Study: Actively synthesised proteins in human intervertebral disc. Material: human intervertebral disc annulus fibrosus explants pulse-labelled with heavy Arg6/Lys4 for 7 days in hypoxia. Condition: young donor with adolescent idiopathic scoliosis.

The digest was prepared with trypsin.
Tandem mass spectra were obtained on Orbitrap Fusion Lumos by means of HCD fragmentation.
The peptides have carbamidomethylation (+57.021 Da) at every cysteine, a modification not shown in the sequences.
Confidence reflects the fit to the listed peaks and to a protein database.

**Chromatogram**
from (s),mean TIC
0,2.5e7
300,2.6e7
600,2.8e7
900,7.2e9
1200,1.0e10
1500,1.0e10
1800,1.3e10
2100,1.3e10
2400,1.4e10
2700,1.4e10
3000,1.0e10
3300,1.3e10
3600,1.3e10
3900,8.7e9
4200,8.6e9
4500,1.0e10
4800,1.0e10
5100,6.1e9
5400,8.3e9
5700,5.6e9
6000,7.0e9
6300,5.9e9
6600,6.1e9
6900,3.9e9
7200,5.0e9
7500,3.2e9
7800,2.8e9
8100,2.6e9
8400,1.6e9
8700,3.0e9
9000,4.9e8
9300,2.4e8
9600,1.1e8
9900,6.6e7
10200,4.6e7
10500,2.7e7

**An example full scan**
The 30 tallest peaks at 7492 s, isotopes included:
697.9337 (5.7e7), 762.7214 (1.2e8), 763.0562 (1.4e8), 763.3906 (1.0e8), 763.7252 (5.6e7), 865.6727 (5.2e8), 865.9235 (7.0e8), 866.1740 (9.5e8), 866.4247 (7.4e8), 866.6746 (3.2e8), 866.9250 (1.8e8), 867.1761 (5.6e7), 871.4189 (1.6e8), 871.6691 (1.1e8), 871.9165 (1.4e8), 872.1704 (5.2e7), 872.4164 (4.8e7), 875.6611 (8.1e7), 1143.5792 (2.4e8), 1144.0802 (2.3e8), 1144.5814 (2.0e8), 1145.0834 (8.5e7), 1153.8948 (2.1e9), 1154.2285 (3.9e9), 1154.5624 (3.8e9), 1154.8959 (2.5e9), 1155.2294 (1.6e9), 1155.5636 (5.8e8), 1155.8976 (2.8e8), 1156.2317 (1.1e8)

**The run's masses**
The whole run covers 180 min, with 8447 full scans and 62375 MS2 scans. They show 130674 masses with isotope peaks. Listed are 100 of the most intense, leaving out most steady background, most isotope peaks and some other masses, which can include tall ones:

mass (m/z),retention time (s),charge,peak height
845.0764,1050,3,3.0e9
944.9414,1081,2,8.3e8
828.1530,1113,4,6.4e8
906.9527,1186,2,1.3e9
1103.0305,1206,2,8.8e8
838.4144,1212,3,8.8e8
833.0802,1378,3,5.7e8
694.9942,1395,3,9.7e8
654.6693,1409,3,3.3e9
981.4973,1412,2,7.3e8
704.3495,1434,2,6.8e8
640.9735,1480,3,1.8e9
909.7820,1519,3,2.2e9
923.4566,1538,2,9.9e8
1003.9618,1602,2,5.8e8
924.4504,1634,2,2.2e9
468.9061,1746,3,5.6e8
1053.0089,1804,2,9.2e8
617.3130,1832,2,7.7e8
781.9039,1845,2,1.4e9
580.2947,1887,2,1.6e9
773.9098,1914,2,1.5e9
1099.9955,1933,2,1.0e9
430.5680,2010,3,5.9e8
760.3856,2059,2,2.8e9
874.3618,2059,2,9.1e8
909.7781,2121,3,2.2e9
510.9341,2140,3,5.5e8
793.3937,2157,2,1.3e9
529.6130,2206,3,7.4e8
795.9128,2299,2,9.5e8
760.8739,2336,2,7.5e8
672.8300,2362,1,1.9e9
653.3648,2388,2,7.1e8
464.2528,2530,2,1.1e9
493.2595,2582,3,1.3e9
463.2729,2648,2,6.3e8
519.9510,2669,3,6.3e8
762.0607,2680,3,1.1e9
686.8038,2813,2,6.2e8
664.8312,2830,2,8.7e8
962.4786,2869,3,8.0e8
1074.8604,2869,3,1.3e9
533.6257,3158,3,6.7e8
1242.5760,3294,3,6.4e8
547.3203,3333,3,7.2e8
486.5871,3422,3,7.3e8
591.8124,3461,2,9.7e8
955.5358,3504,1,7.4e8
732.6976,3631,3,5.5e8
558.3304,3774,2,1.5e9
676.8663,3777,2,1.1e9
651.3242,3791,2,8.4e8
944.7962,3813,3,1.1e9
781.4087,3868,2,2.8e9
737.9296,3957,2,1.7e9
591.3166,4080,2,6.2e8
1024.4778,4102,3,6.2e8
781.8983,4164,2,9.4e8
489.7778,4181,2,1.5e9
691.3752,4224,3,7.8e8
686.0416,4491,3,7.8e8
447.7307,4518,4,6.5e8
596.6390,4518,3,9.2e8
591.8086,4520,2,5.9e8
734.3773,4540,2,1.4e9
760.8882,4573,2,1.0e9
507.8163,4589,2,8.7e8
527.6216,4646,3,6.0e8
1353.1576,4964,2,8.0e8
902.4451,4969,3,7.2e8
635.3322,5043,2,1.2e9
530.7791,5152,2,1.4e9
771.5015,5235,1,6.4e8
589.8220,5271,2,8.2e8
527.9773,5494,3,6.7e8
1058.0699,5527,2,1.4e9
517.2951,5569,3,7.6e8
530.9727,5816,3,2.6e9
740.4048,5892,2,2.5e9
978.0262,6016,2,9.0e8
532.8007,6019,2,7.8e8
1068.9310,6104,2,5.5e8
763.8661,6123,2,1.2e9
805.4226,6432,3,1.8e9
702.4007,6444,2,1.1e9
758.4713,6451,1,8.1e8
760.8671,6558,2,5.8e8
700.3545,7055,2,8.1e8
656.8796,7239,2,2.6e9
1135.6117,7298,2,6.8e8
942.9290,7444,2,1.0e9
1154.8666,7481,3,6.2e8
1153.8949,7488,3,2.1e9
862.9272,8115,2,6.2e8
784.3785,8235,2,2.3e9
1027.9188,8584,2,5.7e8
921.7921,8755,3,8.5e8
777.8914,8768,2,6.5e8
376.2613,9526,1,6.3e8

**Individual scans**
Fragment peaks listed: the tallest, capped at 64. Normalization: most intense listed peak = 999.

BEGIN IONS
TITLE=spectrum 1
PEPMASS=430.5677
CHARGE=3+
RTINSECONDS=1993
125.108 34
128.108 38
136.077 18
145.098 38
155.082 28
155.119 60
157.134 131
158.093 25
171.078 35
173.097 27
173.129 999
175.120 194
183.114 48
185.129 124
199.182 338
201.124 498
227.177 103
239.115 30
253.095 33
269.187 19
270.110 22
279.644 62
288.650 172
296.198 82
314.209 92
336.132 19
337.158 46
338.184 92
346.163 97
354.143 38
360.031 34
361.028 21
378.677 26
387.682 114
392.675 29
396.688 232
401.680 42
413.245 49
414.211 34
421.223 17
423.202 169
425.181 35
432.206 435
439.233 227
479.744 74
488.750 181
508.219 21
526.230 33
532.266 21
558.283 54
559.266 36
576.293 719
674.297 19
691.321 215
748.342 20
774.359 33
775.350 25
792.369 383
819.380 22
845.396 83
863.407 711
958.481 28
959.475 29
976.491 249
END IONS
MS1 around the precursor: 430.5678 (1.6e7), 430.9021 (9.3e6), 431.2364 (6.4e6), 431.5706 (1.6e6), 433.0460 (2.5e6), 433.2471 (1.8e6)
Leading candidate: LSIIATDHTYR, probability 99%
Source protein: Collagen alpha-1(VI) chain (COL6A1, P12109)
Fragment annotation: imm. Y 136.077 | internal IA-28 157.134 | y1-17 158.093 | a2 173.129 | y1 175.120 | b2-18 183.114 | internal IA 185.129 | internal II-28 199.182 | b2 201.124 | internal II 227.177 | internal HT 239.115 | internal DH 253.095 | y4-18^2 279.644 | y4^2 288.650 | b3-18 296.198 | b3 314.209 | internal TDH-18 336.132 | y5-18^2 337.158 | y2 338.184 | y5^2 346.163 | internal TDH 354.143 | y6-18^2 387.682 | y6^2 396.688 | y3-18 421.223 | y7-18^2 423.202 | internal ATDH 425.181 | y7^2 432.206 | y3 439.233 | y8-18^2 479.744 | y8^2 488.750 | y4-18 558.283 | y4-17 559.266 | y4 576.293 | y5-17 674.297 | y5 691.321 | y6-18 774.359 | y6 792.369 | y7-18 845.396 | y7 863.407 | y8-18 958.481 | y8 976.491

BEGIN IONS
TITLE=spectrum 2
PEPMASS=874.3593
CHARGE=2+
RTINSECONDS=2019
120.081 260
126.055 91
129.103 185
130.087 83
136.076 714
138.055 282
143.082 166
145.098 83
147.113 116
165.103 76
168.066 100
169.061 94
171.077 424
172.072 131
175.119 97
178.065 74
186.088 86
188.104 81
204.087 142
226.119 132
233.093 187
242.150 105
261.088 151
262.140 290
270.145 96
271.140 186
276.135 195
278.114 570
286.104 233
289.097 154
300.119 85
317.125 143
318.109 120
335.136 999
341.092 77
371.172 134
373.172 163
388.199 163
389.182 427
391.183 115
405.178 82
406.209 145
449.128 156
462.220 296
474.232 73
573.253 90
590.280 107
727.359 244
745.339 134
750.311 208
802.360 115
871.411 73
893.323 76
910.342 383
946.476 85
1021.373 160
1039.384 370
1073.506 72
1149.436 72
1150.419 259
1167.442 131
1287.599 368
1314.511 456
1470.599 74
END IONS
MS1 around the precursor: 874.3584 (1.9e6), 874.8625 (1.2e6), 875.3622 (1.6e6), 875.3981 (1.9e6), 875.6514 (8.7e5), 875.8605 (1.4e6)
Leading candidate: YNGVFQECCQAEDK, probability 99%
Source protein: Albumin (ALB, P02769, Bos taurus), a common contaminant
Fragment annotation: imm. F 120.081 | y1-18 129.103 | y1-17 130.087 | imm. Y 136.076 | y1 147.113 | internal NG 172.072 | b2-17 261.088 | y2 262.140 | internal NGV 271.140 | internal FQ 276.135 | b2 278.114 | internal CQ 289.097 | b3-18 317.125 | b3-17 318.109 | b3 335.136 | y3-18 373.172 | y3 391.183 | internal FQE 405.178 | internal CCQ 449.128 | y4 462.220 | y5-17 573.253 | y5 590.280 | y6 750.311 | y7 910.342 | y8-18 1021.373 | y8 1039.384 | y9-18 1149.436 | y9-17 1150.419 | y9 1167.442 | y10 1314.511 | y12 1470.599

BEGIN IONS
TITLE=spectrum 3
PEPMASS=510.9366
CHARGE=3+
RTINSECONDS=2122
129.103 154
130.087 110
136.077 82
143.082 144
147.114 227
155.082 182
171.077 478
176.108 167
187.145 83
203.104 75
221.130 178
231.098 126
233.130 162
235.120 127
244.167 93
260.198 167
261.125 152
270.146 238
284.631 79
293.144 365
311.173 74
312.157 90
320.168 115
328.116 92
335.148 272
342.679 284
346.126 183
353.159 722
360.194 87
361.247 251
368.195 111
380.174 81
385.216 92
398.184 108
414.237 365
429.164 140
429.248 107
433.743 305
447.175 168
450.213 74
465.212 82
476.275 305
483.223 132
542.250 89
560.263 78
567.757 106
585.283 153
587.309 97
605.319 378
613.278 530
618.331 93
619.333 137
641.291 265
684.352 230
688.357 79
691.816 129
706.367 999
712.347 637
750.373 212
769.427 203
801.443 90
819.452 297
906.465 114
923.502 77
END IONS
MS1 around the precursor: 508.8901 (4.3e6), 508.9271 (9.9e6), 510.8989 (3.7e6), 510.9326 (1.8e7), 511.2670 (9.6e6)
Leading candidate: SQHPYVLTEDTLK, probability 90%
Source protein: Collagen alpha-3(VI) chain (COL6A3, P12111)
Fragment annotation: y1-18 129.103 | y1-17 130.087 | imm. Y 136.077 | y1 147.114 | internal TE-28 203.104 | internal TE 231.098 | internal PY-28 233.130 | internal HP 235.120 | y2 260.198 | internal PY 261.125 | internal TED-18 328.116 | b3-18 335.148 | internal TED 346.126 | b3 353.159 | internal PYV 360.194 | y3 361.247 | internal HPY 398.184 | internal TEDT 447.175 | b4 450.213 | y4 476.275 | a5 585.283 | y5-18 587.309 | y5 605.319 | b5 613.278 | a6 684.352 | y6-18 688.357 | y6 706.367 | b6 712.347 | y7-18 801.443 | y7 819.452

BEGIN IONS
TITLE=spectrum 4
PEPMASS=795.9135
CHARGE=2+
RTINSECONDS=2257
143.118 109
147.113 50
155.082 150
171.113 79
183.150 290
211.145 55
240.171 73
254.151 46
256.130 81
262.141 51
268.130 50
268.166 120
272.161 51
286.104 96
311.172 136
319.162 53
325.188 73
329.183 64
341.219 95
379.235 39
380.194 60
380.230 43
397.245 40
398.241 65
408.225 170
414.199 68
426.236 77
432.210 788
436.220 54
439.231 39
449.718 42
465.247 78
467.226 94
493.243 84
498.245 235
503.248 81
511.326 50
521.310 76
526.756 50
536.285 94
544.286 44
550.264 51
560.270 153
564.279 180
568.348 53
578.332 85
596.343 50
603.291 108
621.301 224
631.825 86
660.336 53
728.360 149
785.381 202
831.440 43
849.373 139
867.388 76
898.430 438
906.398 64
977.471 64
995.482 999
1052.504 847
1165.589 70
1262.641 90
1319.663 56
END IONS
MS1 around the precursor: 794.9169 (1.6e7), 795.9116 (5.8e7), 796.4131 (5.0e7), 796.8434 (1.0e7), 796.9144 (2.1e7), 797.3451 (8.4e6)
Leading candidate: GLTGPIGPP[+15.9949]GPAGAP[+15.9949]GDK, probability 90%
Source protein: Collagen alpha-1(I) chain (COL1A1, P02452)
Fragment annotation: a2 143.118 | y1 147.113 | internal GP 155.082 | b2 171.113 | internal PI-28 183.150 | internal PI 211.145 | b3-18 254.151 | internal TGP 256.130 | y2 262.141 | internal GPP[+15.9949] 268.130 | internal GPI 268.166 | b3 272.161 | internal P[+15.9949]GD 286.104 | b4-18 311.172 | y3 319.162 | internal GPIG 325.188 | b4 329.183 | a5 398.241 | b5-18 408.225 | y4-18 414.199 | b5 426.236 | y4 432.210 | internal PP[+15.9949]GPA 436.220 | y10^2 449.718 | internal P[+15.9949]GPAGA 467.226 | internal PP[+15.9949]GPAG 493.243 | y11^2 498.245 | y5 503.248 | b6-18 521.310 | y12^2 526.756 | y6 560.270 | a7 568.348 | b7-18 578.332 | b7 596.343 | y14^2 631.825 | y15^2 660.336 | y8 728.360 | y9 785.381 | y10 898.430 | y11-18 977.471 | y11 995.482 | y12 1052.504 | y13 1165.589 | y14 1262.641 | y15 1319.663

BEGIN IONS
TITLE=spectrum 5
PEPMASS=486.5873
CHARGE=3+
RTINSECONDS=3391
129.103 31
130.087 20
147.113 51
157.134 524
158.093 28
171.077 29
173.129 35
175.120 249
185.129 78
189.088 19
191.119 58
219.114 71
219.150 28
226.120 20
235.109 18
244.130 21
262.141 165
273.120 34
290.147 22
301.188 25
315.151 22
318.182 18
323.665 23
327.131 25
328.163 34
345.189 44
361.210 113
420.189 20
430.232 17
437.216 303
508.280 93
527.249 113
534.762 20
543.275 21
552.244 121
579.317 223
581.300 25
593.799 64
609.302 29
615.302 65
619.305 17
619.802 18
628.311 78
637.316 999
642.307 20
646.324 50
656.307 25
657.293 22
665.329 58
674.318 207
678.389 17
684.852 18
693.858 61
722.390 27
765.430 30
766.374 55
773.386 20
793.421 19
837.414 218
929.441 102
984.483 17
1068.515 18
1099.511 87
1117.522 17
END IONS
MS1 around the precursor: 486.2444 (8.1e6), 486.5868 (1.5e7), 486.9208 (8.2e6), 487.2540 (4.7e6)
Leading candidate: AISTRYTLDFDR, probability 99%
Source protein: Aggrecan core protein (ACAN, P16112)
Fragment annotation: a2 157.134 | y1-17 158.093 | internal ST-18 171.077 | y1 175.120 | b2 185.129 | internal ST 189.088 | y3^2 219.114 | y2-17 273.120 | y2 290.147 | internal STR 345.189 | y3-17 420.189 | y3 437.216 | y8-17^2 534.762 | y8^2 543.275 | y4 552.244 | y9^2 593.799 | y10-18^2 628.311 | y10^2 637.316 | y5 665.329 | y11-18^2 684.852 | y11^2 693.858 | a7 765.430 | y6 766.374 | b7 793.421 | y7 929.441 | y8-17 1068.515

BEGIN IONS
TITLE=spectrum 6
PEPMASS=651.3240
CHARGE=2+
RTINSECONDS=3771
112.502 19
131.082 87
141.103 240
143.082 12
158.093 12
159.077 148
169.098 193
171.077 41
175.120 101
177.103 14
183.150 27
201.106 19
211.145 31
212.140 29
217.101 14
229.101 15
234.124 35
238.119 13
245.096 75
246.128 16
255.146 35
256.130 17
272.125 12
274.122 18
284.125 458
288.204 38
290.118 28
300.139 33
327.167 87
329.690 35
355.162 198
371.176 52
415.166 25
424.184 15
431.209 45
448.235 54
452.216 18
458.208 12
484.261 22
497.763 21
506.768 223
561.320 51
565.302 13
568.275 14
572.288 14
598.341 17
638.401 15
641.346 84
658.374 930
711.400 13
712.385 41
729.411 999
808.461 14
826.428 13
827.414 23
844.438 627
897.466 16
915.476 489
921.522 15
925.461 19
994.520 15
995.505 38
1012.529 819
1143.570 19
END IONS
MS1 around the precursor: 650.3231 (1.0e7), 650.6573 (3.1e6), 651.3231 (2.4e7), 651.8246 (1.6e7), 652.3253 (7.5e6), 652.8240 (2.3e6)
Leading candidate: SAMPADAPLCLR, probability 99%
Source protein: Fibromodulin (FMOD, Q06828)
Fragment annotation: a2 131.082 | internal PA-28 141.103 | y1-17 158.093 | b2 159.077 | internal PA 169.098 | y1 175.120 | internal PL-28 183.150 | internal MP-28 201.106 | internal PL 211.145 | internal MP 229.101 | internal LC-28 246.128 | internal LC 274.122 | internal PAD 284.125 | y2 288.204 | b3 290.118 | internal AMP 300.139 | internal PADA 355.162 | internal PLC 371.176 | internal MPAD 415.166 | y3-17 431.209 | y3 448.235 | internal PADAP 452.216 | b5 458.208 | internal PLCL 484.261 | y9-18^2 497.763 | y9^2 506.768 | y4 561.320 | internal PADAPL 565.302 | y10^2 572.288 | y5-17 641.346 | y5 658.374 | y6-17 712.385 | y6 729.411 | y7-18 826.428 | y7-17 827.414 | y7 844.438 | y8-18 897.466 | y8 915.476 | y9-18 994.520 | y9-17 995.505 | y9 1012.529 | y10 1143.570

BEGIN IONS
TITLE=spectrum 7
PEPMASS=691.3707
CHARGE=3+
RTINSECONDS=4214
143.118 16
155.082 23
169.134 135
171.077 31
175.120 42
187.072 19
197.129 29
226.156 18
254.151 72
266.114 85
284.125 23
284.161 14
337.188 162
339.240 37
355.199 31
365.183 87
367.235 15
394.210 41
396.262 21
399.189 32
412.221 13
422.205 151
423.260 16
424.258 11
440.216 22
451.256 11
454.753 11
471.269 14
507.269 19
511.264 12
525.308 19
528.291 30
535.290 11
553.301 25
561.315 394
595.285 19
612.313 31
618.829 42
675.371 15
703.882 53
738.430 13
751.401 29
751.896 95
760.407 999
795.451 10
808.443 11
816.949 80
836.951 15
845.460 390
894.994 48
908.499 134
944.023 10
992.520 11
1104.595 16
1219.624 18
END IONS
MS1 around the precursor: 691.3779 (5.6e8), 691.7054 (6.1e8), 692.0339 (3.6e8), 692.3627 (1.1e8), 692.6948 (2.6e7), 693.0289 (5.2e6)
Leading candidate: EGPVGLP[+15.9949]GIDGRP[+15.9949]GPIGPAGAR, probability 90%
Source protein: Collagen alpha-2(I) chain (COL1A2, P08123)
Fragment annotation: internal GP 155.082 | internal PV-28 169.134 | internal P[+15.9949]G 171.077 | y1 175.120 | b2 187.072 | internal PV 197.129 | internal GPV 254.151 | b3-18 266.114 | b3 284.125 | internal GLP[+15.9949] 284.161 | b4-18 365.183 | internal PVGL 367.235 | internal P[+15.9949]GID 399.189 | a5 412.221 | b5-18 422.205 | b5 440.216 | y10^2 454.753 | y5 471.269 | y6-17 511.264 | a6 525.308 | y6 528.291 | b6-18 535.290 | b6 553.301 | y12^2 561.315 | internal P[+15.9949]GIDGR 612.313 | y13^2 618.829 | y14^2 675.371 | y15^2 703.882 | y8 738.430 | y16-18^2 751.401 | y16-17^2 751.896 | y16^2 760.407 | y9 795.451 | y17^2 816.949 | y18-17^2 836.951 | y18^2 845.460 | y19^2 894.994 | y10 908.499 | y12-17 1104.595 | y13-17 1219.624

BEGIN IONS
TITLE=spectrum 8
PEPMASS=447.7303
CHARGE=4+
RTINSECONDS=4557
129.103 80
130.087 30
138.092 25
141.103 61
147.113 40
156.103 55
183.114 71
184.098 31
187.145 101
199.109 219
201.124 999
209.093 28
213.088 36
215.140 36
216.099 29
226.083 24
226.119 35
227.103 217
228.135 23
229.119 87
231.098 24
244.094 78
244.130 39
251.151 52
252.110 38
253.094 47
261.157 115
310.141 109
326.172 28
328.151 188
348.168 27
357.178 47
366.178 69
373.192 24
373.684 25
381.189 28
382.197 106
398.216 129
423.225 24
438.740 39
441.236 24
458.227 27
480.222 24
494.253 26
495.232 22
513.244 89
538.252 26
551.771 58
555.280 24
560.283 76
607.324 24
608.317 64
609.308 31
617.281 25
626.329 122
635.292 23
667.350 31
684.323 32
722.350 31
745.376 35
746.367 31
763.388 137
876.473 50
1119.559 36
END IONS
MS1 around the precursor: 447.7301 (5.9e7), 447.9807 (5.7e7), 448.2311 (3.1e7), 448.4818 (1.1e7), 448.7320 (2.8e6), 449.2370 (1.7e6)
Leading candidate: DLPETLNELHLDHNK, probability 99%
Source protein: Biglycan (BGN, P21810)
Fragment annotation: y1-18 129.103 | y1-17 130.087 | y1 147.113 | internal TL-28 187.145 | internal PE-28 199.109 | a2 201.124 | internal PE-18 209.093 | internal ET-18 213.088 | internal TL 215.140 | internal NE-28 216.099 | internal NE-18 226.083 | internal PE 227.103 | internal LN 228.135 | b2 229.119 | internal ET 231.098 | internal NE 244.094 | y2-17 244.130 | internal LH 251.151 | internal HN 252.110 | internal DH 253.094 | y2 261.157 | internal PET-18 310.141 | b3 326.172 | internal PET 328.151 | internal LNE 357.178 | internal HLD 366.178 | y6-18^2 373.192 | y6-17^2 373.684 | y3-17 381.189 | y6^2 382.197 | y3 398.216 | y7^2 438.740 | internal LPET 441.236 | internal ETLN 458.227 | internal LDHN 480.222 | y8-18^2 494.253 | y4-18 495.232 | y4 513.244 | b5-18 538.252 | y9-17^2 551.771 | internal PETLN 555.280 | y9^2 560.283 | y5-18 608.317 | y5-17 609.308 | y5 626.329 | y11^2 667.350 | internal PETLNE 684.323 | y6-18 745.376 | y6-17 746.367 | y6 763.388 | y7 876.473 | y9 1119.559

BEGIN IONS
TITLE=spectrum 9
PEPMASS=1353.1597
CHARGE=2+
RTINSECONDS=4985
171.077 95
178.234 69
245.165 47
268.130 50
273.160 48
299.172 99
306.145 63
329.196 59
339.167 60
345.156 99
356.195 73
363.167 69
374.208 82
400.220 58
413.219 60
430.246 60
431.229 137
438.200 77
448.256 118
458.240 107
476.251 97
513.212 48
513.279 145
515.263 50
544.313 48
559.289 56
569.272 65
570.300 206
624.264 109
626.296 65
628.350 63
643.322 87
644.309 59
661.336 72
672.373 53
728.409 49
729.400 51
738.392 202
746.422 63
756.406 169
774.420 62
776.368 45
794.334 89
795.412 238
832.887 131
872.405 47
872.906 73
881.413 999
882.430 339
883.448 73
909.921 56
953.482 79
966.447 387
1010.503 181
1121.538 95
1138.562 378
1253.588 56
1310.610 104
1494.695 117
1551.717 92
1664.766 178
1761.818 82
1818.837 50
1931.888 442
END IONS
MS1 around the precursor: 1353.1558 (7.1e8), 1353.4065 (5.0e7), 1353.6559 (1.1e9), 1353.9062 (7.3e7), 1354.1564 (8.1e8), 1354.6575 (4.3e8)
Leading candidate: GFTGLQGLP[+15.9949]GPP[+15.9949]GPSGDQGASGPAGPSGPR, probability 90%
Source protein: Collagen alpha-1(II) chain (COL2A1, P02458)
Fragment annotation: internal P[+15.9949]G 171.077 | internal P[+15.9949]GP 268.130 | internal GLQ 299.172 | b3 306.145 | y3 329.196 | internal PSGP 339.167 | b4-18 345.156 | internal GLQG 356.195 | b4 363.167 | internal TGLQ 400.220 | internal P[+15.9949]GPP[+15.9949]G 438.200 | a5 448.256 | b5-18 458.240 | b5 476.251 | y5 513.279 | y6 570.300 | b7-18 643.322 | b7-17 644.309 | b7 661.336 | y8 738.392 | a8 746.422 | b8-18 756.406 | b8 774.420 | y18^2 776.368 | y9 795.412 | y19^2 832.887 | y20-18^2 872.405 | y20-17^2 872.906 | y20^2 881.413 | y21^2 909.921 | y11 953.482 | y22^2 966.447 | y12 1010.503 | y13-17 1121.538 | y13 1138.562 | y14 1253.588 | y15 1310.610 | y17 1494.695 | y18 1551.717 | y19 1664.766 | y20 1761.818 | y21 1818.837 | y22 1931.888

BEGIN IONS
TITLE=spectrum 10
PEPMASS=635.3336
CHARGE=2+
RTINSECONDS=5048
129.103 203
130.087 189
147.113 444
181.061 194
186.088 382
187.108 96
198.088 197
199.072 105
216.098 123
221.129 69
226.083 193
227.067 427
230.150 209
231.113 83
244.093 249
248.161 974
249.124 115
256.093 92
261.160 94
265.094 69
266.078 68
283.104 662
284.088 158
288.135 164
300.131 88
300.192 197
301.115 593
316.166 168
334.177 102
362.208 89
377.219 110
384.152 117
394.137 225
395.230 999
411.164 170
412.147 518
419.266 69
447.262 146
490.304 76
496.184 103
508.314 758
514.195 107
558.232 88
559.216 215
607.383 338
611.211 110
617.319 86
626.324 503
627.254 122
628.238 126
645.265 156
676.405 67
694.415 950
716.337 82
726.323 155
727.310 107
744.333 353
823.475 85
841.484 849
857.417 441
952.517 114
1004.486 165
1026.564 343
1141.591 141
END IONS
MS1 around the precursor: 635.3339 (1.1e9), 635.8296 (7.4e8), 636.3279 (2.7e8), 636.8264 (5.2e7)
Leading candidate: QDGQFSVLFTK, probability 90%
Source protein: Alpha-2-HS-glycoprotein (AHSG, P12763, Bos taurus), a common contaminant
Fragment annotation: y1-18 129.103 | y1-17 130.087 | y1 147.113 | internal GQ 186.088 | internal SV 187.108 | a2 216.098 | internal FT-28 221.129 | b2-18 226.083 | b2-17 227.067 | y2-18 230.150 | internal FT-18 231.113 | b2 244.093 | y2 248.161 | internal FT 249.124 | internal LF 261.160 | b3-18 283.104 | b3-17 284.088 | internal SVL 300.192 | b3 301.115 | internal FSV-18 316.166 | internal FSV 334.177 | internal LFT 362.208 | y3-18 377.219 | y3 395.230 | b4-18 411.164 | b4-17 412.147 | internal FSVL 447.262 | y4-18 490.304 | y4 508.314 | b5-18 558.232 | b5-17 559.216 | y5 607.383 | prec-18^2 626.324 | b6-18 645.265 | y6-18 676.405 | y6 694.415 | b7-18 744.333 | y7-18 823.475 | y7 841.484 | b8-18 857.417 | y8-17 952.517 | b9-18 1004.486 | y9 1026.564 | y10 1141.591

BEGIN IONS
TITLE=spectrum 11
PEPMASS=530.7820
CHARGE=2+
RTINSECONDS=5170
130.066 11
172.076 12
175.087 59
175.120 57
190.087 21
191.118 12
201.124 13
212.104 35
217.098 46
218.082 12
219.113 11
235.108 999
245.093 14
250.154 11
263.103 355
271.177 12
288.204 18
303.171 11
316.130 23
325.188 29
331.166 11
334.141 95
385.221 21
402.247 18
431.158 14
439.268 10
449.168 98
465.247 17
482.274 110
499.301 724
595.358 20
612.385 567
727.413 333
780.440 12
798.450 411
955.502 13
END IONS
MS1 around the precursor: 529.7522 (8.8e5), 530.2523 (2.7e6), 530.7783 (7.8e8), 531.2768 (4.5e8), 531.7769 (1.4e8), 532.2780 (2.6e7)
Leading candidate: DFADIPNLR, probability 90%
Source protein: Mimecan (OGN, P20774)
Fragment annotation: y1 175.120 | internal FA-28 191.118 | internal PN 212.104 | internal FA 219.113 | a2 235.108 | b2-18 245.093 | y4^2 250.154 | b2 263.103 | y2-17 271.177 | y2 288.204 | b3-18 316.130 | internal IPN 325.188 | b3 334.141 | y3-17 385.221 | y3 402.247 | b4-18 431.158 | b4 449.168 | y4-17 482.274 | y4 499.301 | y5-17 595.358 | y5 612.385 | y6 727.413 | y7-18 780.440 | y7 798.450

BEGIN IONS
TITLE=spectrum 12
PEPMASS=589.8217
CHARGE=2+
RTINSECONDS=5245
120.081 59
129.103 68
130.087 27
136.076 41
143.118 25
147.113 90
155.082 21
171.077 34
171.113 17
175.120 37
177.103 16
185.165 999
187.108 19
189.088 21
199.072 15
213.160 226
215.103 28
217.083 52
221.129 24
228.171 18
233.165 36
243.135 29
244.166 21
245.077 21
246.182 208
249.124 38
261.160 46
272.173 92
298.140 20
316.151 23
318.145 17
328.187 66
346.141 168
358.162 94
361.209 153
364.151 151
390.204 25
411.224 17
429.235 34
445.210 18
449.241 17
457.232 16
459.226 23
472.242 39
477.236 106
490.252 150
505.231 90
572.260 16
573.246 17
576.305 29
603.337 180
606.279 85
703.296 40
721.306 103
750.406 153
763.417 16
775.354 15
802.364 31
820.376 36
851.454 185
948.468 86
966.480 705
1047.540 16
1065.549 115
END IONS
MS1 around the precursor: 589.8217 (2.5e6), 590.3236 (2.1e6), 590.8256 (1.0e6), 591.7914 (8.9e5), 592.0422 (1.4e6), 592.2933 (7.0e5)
Leading candidate: LVDTFLEDVK, probability 99%
Source protein: Alpha-1-antiproteinase (SERPINA1, P34955, Bos taurus), a common contaminant
Fragment annotation: imm. F 120.081 | y1-18 129.103 | y1-17 130.087 | y1 147.113 | a2 185.165 | internal VD-28 187.108 | internal DT-28 189.088 | internal DT-18 199.072 | b2 213.160 | internal VD 215.103 | internal DT 217.083 | internal TF-28 221.129 | y2-18 228.171 | internal FL-28 233.165 | internal LE 243.135 | internal ED 245.077 | y2 246.182 | internal TF 249.124 | internal FL 261.160 | internal VDT-18 298.140 | internal VDT 316.151 | b3 328.187 | internal DTF-18 346.141 | internal LED 358.162 | y3 361.209 | internal DTF 364.151 | internal FLE 390.204 | b4-18 411.224 | b4 429.235 | internal LEDV 457.232 | y4-18 472.242 | internal DTFL 477.236 | y4 490.252 | internal FLED 505.231 | b5 576.305 | y5 603.337 | y6 750.406 | y7 851.454 | y8-18 948.468 | y8 966.480 | y9-18 1047.540 | y9 1065.549

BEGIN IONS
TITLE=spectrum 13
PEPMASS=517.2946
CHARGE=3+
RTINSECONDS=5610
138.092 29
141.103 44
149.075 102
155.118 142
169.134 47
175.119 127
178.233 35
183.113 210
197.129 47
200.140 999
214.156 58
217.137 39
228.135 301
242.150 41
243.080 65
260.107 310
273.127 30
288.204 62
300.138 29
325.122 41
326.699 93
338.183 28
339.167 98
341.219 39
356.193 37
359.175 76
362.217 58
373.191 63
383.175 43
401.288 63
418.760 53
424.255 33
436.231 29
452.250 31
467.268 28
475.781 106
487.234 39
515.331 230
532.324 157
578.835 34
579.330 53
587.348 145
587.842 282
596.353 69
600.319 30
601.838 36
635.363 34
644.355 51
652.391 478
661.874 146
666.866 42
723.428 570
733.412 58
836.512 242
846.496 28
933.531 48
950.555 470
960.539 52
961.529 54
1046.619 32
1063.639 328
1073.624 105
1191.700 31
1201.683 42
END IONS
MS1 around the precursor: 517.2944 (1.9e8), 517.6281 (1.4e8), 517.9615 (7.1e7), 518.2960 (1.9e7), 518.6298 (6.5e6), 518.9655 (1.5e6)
Leading candidate: NLMQLNLAHNILR, probability 99%
Source protein: Prolargin (PRELP, P51888)
Fragment annotation: y1 175.119 | a2 200.140 | internal QL-28 214.156 | b2 228.135 | internal QL 242.150 | internal MQ 260.107 | y2 288.204 | y5^2 326.699 | internal LNL 341.219 | internal QLN 356.193 | b3 359.175 | y6^2 362.217 | internal LMQ 373.191 | y3 401.288 | y7^2 418.760 | internal NLAH 436.231 | y8-17^2 467.268 | y8^2 475.781 | b4 487.234 | y4 515.331 | y9^2 532.324 | y10-17^2 587.842 | y10^2 596.353 | b5 600.319 | y5-17 635.363 | y5 652.391 | y11^2 661.874 | y6 723.428 | y7 836.512 | y8-17 933.531 | y8 950.555 | y9-17 1046.619 | y9 1063.639 | y10 1191.700

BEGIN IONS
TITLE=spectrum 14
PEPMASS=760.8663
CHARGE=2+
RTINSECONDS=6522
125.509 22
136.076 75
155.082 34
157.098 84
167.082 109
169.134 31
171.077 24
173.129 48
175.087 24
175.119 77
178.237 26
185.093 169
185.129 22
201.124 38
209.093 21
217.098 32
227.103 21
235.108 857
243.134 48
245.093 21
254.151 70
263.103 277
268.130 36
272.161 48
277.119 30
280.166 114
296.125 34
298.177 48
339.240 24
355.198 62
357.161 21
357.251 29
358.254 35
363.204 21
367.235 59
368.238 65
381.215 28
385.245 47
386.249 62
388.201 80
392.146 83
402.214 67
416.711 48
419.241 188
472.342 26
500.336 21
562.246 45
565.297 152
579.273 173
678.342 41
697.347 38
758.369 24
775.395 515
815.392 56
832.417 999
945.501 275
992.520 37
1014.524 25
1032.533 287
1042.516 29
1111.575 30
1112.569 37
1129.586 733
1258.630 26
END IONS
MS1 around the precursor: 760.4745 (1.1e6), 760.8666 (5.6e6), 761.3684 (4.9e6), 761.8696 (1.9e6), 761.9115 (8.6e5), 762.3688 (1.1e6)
Leading candidate: DFEPSLGPVCPFR, probability 99%
Source protein: Decorin (DCN, P07585)
Fragment annotation: internal GP 155.082 | internal PS-28 157.098 | internal PS-18 167.082 | internal SL-28 173.129 | y1 175.119 | internal PS 185.093 | internal SL 201.124 | internal EP-18 209.093 | internal EP 227.103 | a2 235.108 | b2-18 245.093 | internal GPV 254.151 | b2 263.103 | internal FE 277.119 | internal PSL-18 280.166 | internal PSL 298.177 | internal PSLG 355.198 | internal PVC 357.161 | internal LGPV 367.235 | y6^2 388.201 | b3 392.146 | y3-17 402.214 | y7^2 416.711 | y3 419.241 | y4-17 562.246 | y10^2 565.297 | y4 579.273 | y5 678.342 | y6-17 758.369 | y6 775.395 | y7-17 815.392 | y7 832.417 | y8 945.501 | y9-18 1014.524 | y9 1032.533 | y10-18 1111.575 | y10-17 1112.569 | y10 1129.586 | y11 1258.630

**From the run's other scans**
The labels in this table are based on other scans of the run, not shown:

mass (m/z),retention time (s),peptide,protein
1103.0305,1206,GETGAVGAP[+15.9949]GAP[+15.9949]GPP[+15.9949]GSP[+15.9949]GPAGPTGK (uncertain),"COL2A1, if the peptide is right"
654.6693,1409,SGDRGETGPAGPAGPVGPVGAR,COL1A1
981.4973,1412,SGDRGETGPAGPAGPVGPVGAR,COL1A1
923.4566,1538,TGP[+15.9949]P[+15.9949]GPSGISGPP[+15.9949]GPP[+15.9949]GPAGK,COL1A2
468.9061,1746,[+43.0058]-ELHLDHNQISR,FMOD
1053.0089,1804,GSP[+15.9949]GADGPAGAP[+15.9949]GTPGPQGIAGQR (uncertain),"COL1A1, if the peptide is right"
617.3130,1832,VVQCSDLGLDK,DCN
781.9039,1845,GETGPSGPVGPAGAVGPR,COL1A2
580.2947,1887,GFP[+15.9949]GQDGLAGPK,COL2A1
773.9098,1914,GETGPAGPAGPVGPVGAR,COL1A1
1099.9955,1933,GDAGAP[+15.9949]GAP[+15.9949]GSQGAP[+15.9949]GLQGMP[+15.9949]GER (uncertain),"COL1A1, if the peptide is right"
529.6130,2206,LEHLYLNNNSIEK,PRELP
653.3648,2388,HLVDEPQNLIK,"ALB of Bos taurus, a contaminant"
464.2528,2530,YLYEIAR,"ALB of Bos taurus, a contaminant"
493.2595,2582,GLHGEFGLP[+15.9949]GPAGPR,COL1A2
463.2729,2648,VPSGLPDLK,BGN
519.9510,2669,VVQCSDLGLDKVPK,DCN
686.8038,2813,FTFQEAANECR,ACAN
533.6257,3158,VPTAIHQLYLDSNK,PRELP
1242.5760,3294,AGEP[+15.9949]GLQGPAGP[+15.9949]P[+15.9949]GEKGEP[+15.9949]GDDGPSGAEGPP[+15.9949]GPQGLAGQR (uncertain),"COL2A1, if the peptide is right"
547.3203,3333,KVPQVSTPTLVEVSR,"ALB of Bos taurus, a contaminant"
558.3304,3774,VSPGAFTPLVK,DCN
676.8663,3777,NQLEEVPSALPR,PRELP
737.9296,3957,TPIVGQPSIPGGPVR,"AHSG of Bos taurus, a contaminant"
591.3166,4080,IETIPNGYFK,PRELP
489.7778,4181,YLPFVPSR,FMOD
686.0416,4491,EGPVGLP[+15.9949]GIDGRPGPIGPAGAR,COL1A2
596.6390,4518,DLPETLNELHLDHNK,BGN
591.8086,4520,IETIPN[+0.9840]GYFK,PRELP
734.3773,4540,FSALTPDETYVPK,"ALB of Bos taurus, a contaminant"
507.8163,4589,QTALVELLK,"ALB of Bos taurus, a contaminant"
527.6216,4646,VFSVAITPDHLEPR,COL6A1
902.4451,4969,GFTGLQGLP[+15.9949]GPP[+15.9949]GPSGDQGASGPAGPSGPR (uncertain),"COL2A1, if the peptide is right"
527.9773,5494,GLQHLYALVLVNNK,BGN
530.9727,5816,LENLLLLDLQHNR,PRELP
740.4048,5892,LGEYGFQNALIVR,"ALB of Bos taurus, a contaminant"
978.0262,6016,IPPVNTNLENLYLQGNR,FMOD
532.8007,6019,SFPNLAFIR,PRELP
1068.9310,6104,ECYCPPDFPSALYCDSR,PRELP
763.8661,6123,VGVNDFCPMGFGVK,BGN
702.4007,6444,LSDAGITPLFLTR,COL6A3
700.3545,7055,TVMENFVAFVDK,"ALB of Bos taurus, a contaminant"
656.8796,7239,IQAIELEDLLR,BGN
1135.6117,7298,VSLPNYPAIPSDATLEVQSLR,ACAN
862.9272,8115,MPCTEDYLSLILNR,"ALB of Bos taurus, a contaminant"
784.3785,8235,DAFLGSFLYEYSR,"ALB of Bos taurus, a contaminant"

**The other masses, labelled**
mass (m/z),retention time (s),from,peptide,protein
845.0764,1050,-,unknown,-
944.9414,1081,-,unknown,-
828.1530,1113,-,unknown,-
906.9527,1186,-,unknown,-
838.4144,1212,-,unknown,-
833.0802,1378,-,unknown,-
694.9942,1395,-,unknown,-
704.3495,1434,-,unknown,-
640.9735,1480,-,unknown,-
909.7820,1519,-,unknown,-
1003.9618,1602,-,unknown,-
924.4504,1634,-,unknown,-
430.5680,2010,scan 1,LSIIATDHTYR,COL6A1
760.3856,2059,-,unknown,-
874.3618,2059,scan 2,YNGVFQECCQAEDK,"ALB of Bos taurus, a contaminant"
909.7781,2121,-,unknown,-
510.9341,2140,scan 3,SQHPYVLTEDTLK,COL6A3
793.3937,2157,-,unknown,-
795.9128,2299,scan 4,GLTGPIGPP[+15.9949]GPAGAP[+15.9949]GDK,COL1A1
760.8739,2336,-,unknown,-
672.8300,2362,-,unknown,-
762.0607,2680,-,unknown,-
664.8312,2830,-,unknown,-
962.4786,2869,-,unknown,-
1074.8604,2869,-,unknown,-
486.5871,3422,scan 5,AISTRYTLDFDR,ACAN
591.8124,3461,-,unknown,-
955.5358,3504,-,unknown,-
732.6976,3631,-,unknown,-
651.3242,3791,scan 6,SAMPADAPLCLR,FMOD
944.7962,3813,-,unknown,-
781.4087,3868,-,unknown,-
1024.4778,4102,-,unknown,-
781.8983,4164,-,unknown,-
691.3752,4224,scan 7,EGPVGLP[+15.9949]GIDGRP[+15.9949]GPIGPAGAR,COL1A2
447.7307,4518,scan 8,DLPETLNELHLDHNK,BGN
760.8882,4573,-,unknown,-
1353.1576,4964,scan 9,GFTGLQGLP[+15.9949]GPP[+15.9949]GPSGDQGASGPAGPSGPR,COL2A1
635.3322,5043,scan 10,QDGQFSVLFTK,"AHSG of Bos taurus, a contaminant"
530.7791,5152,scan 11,DFADIPNLR,OGN
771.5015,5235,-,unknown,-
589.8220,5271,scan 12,LVDTFLEDVK,"SERPINA1 of Bos taurus, a contaminant"
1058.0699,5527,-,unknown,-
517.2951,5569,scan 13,NLMQLNLAHNILR,PRELP
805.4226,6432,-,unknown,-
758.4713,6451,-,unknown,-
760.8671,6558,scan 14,DFEPSLGPVCPFR,DCN
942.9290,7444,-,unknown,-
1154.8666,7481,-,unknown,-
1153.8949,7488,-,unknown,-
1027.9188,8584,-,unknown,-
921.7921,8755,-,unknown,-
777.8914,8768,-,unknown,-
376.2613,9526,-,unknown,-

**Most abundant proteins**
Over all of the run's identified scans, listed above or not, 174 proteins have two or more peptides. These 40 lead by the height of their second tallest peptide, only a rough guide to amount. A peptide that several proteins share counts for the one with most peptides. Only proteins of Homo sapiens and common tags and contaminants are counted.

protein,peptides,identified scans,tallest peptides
"Albumin (ALB, P02769, Bos taurus), a common contaminant",73,762,2.5e9 2.3e9 2.3e9
"Collagen alpha-1(I) chain (COL1A1, P02452)",39,142,3.3e9 1.5e9 1.0e9
"Collagen alpha-2(I) chain (COL1A2, P08123)",37,112,1.4e9 1.3e9 9.9e8
"Biglycan (BGN, P21810)",51,398,2.6e9 1.2e9 9.2e8
"Alpha-2-HS-glycoprotein (AHSG, P12763, Bos taurus), a common contaminant",27,200,1.7e9 1.2e9 3.7e8
"Prolargin (PRELP, P51888)",58,404,2.6e9 1.1e9 7.8e8
"Fibromodulin (FMOD, Q06828)",35,271,1.5e9 9.0e8 8.4e8
"Collagen alpha-1(II) chain (COL2A1, P02458)",47,135,1.6e9 8.8e8 8.0e8
"Decorin (DCN, P07585)",39,230,1.5e9 7.7e8 6.3e8
"Aggrecan core protein (ACAN, P16112)",49,239,7.3e8 6.9e8 6.8e8
"Collagen alpha-1(VI) chain (COL6A1, P12109)",48,272,6.0e8 5.9e8 4.6e8
"Collagen alpha-3(VI) chain (COL6A3, P12111)",124,445,1.1e9 5.5e8 4.6e8
"Mimecan (OGN, P20774)",29,176,1.4e9 5.3e8 4.4e8
"Collagen alpha-2(VI) chain (COL6A2, P12110)",44,200,5.5e8 4.5e8 4.0e8
"Alpha-1-antiproteinase (SERPINA1, P34955, Bos taurus), a common contaminant",26,134,8.2e8 4.4e8 4.2e8
"Lumican (LUM, P51884)",17,108,3.7e8 3.7e8 2.8e8
"Chondroadherin (CHAD, O15335)",15,55,4.2e8 2.5e8 2.0e8
"Cartilage oligomeric matrix protein (COMP, P49747)",33,154,2.4e8 2.2e8 1.9e8
"Collagen alpha-1(III) chain (COL3A1, P02461)",23,45,2.4e8 2.2e8 1.3e8
"Serotransferrin (TF, Q29443, Bos taurus), a common contaminant",43,126,2.2e8 1.6e8 1.6e8
"Target of Nesh-SH3 (ABI3BP, Q7Z7G0)",24,88,1.7e8 1.6e8 1.1e8
"Cartilage intermediate layer protein 2 (CILP2, Q8IUL8)",32,86,2.2e8 1.5e8 1.4e8
"Cartilage intermediate layer protein 1 (CILP, O75339)",31,66,1.6e8 1.5e8 6.9e7
"Versican core protein (VCAN, P13611)",17,46,1.3e8 1.3e8 8.1e7
"Fibronectin (FN1, P02751)",58,151,1.1e8 1.1e8 8.7e7
"Hyaluronan and proteoglycan link protein 1 (HAPLN1, P10915)",21,75,1.9e8 1.1e8 1.1e8
"Thrombospondin-1 (THBS1, P07996)",42,121,1.2e8 8.2e7 7.5e7
"Clusterin (CLU, P10909)",19,40,8.8e7 7.2e7 6.4e7
"Tenascin (TNC, P24821)",47,95,7.6e7 6.6e7 5.9e7
"Transforming growth factor-beta-induced protein ig-h3 (TGFBI, Q15582)",20,52,5.2e7 4.7e7 4.6e7
"Sushi repeat-containing protein SRPX2 (SRPX2, O60687)",14,34,4.5e7 4.4e7 4.0e7
"Protein-lysine 6-oxidase (LOX, P28300)",6,7,3.9e7 3.8e7 2.3e7
"Pigment epithelium-derived factor (SERPINF1, Q95121, Bos taurus), a common contaminant",13,23,5.6e7 3.6e7 2.5e7
"Vitamin D-binding protein (GC, Q3MHN5, Bos taurus), a common contaminant",17,34,5.9e7 3.5e7 2.0e7
"Vimentin (VIM, P08670)",15,29,3.9e7 3.5e7 3.4e7
"Collagen alpha-2(V) chain (COL5A2, P05997)",9,13,5.4e7 3.4e7 2.5e7
"Collagen alpha-2(XI) chain (COL11A2, P13942)",18,28,3.4e7 3.3e7 2.7e7
"Collagen alpha-1(V) chain (COL5A1, P20908)",6,12,3.7e7 3.2e7 1.6e6
"Leukocyte cell-derived chemotaxin 1 (CNMD, O75829)",4,12,4.5e7 3.2e7 9.4e6
"Lactadherin (MFGE8, Q08431)",13,26,4.7e7 3.1e7 1.9e7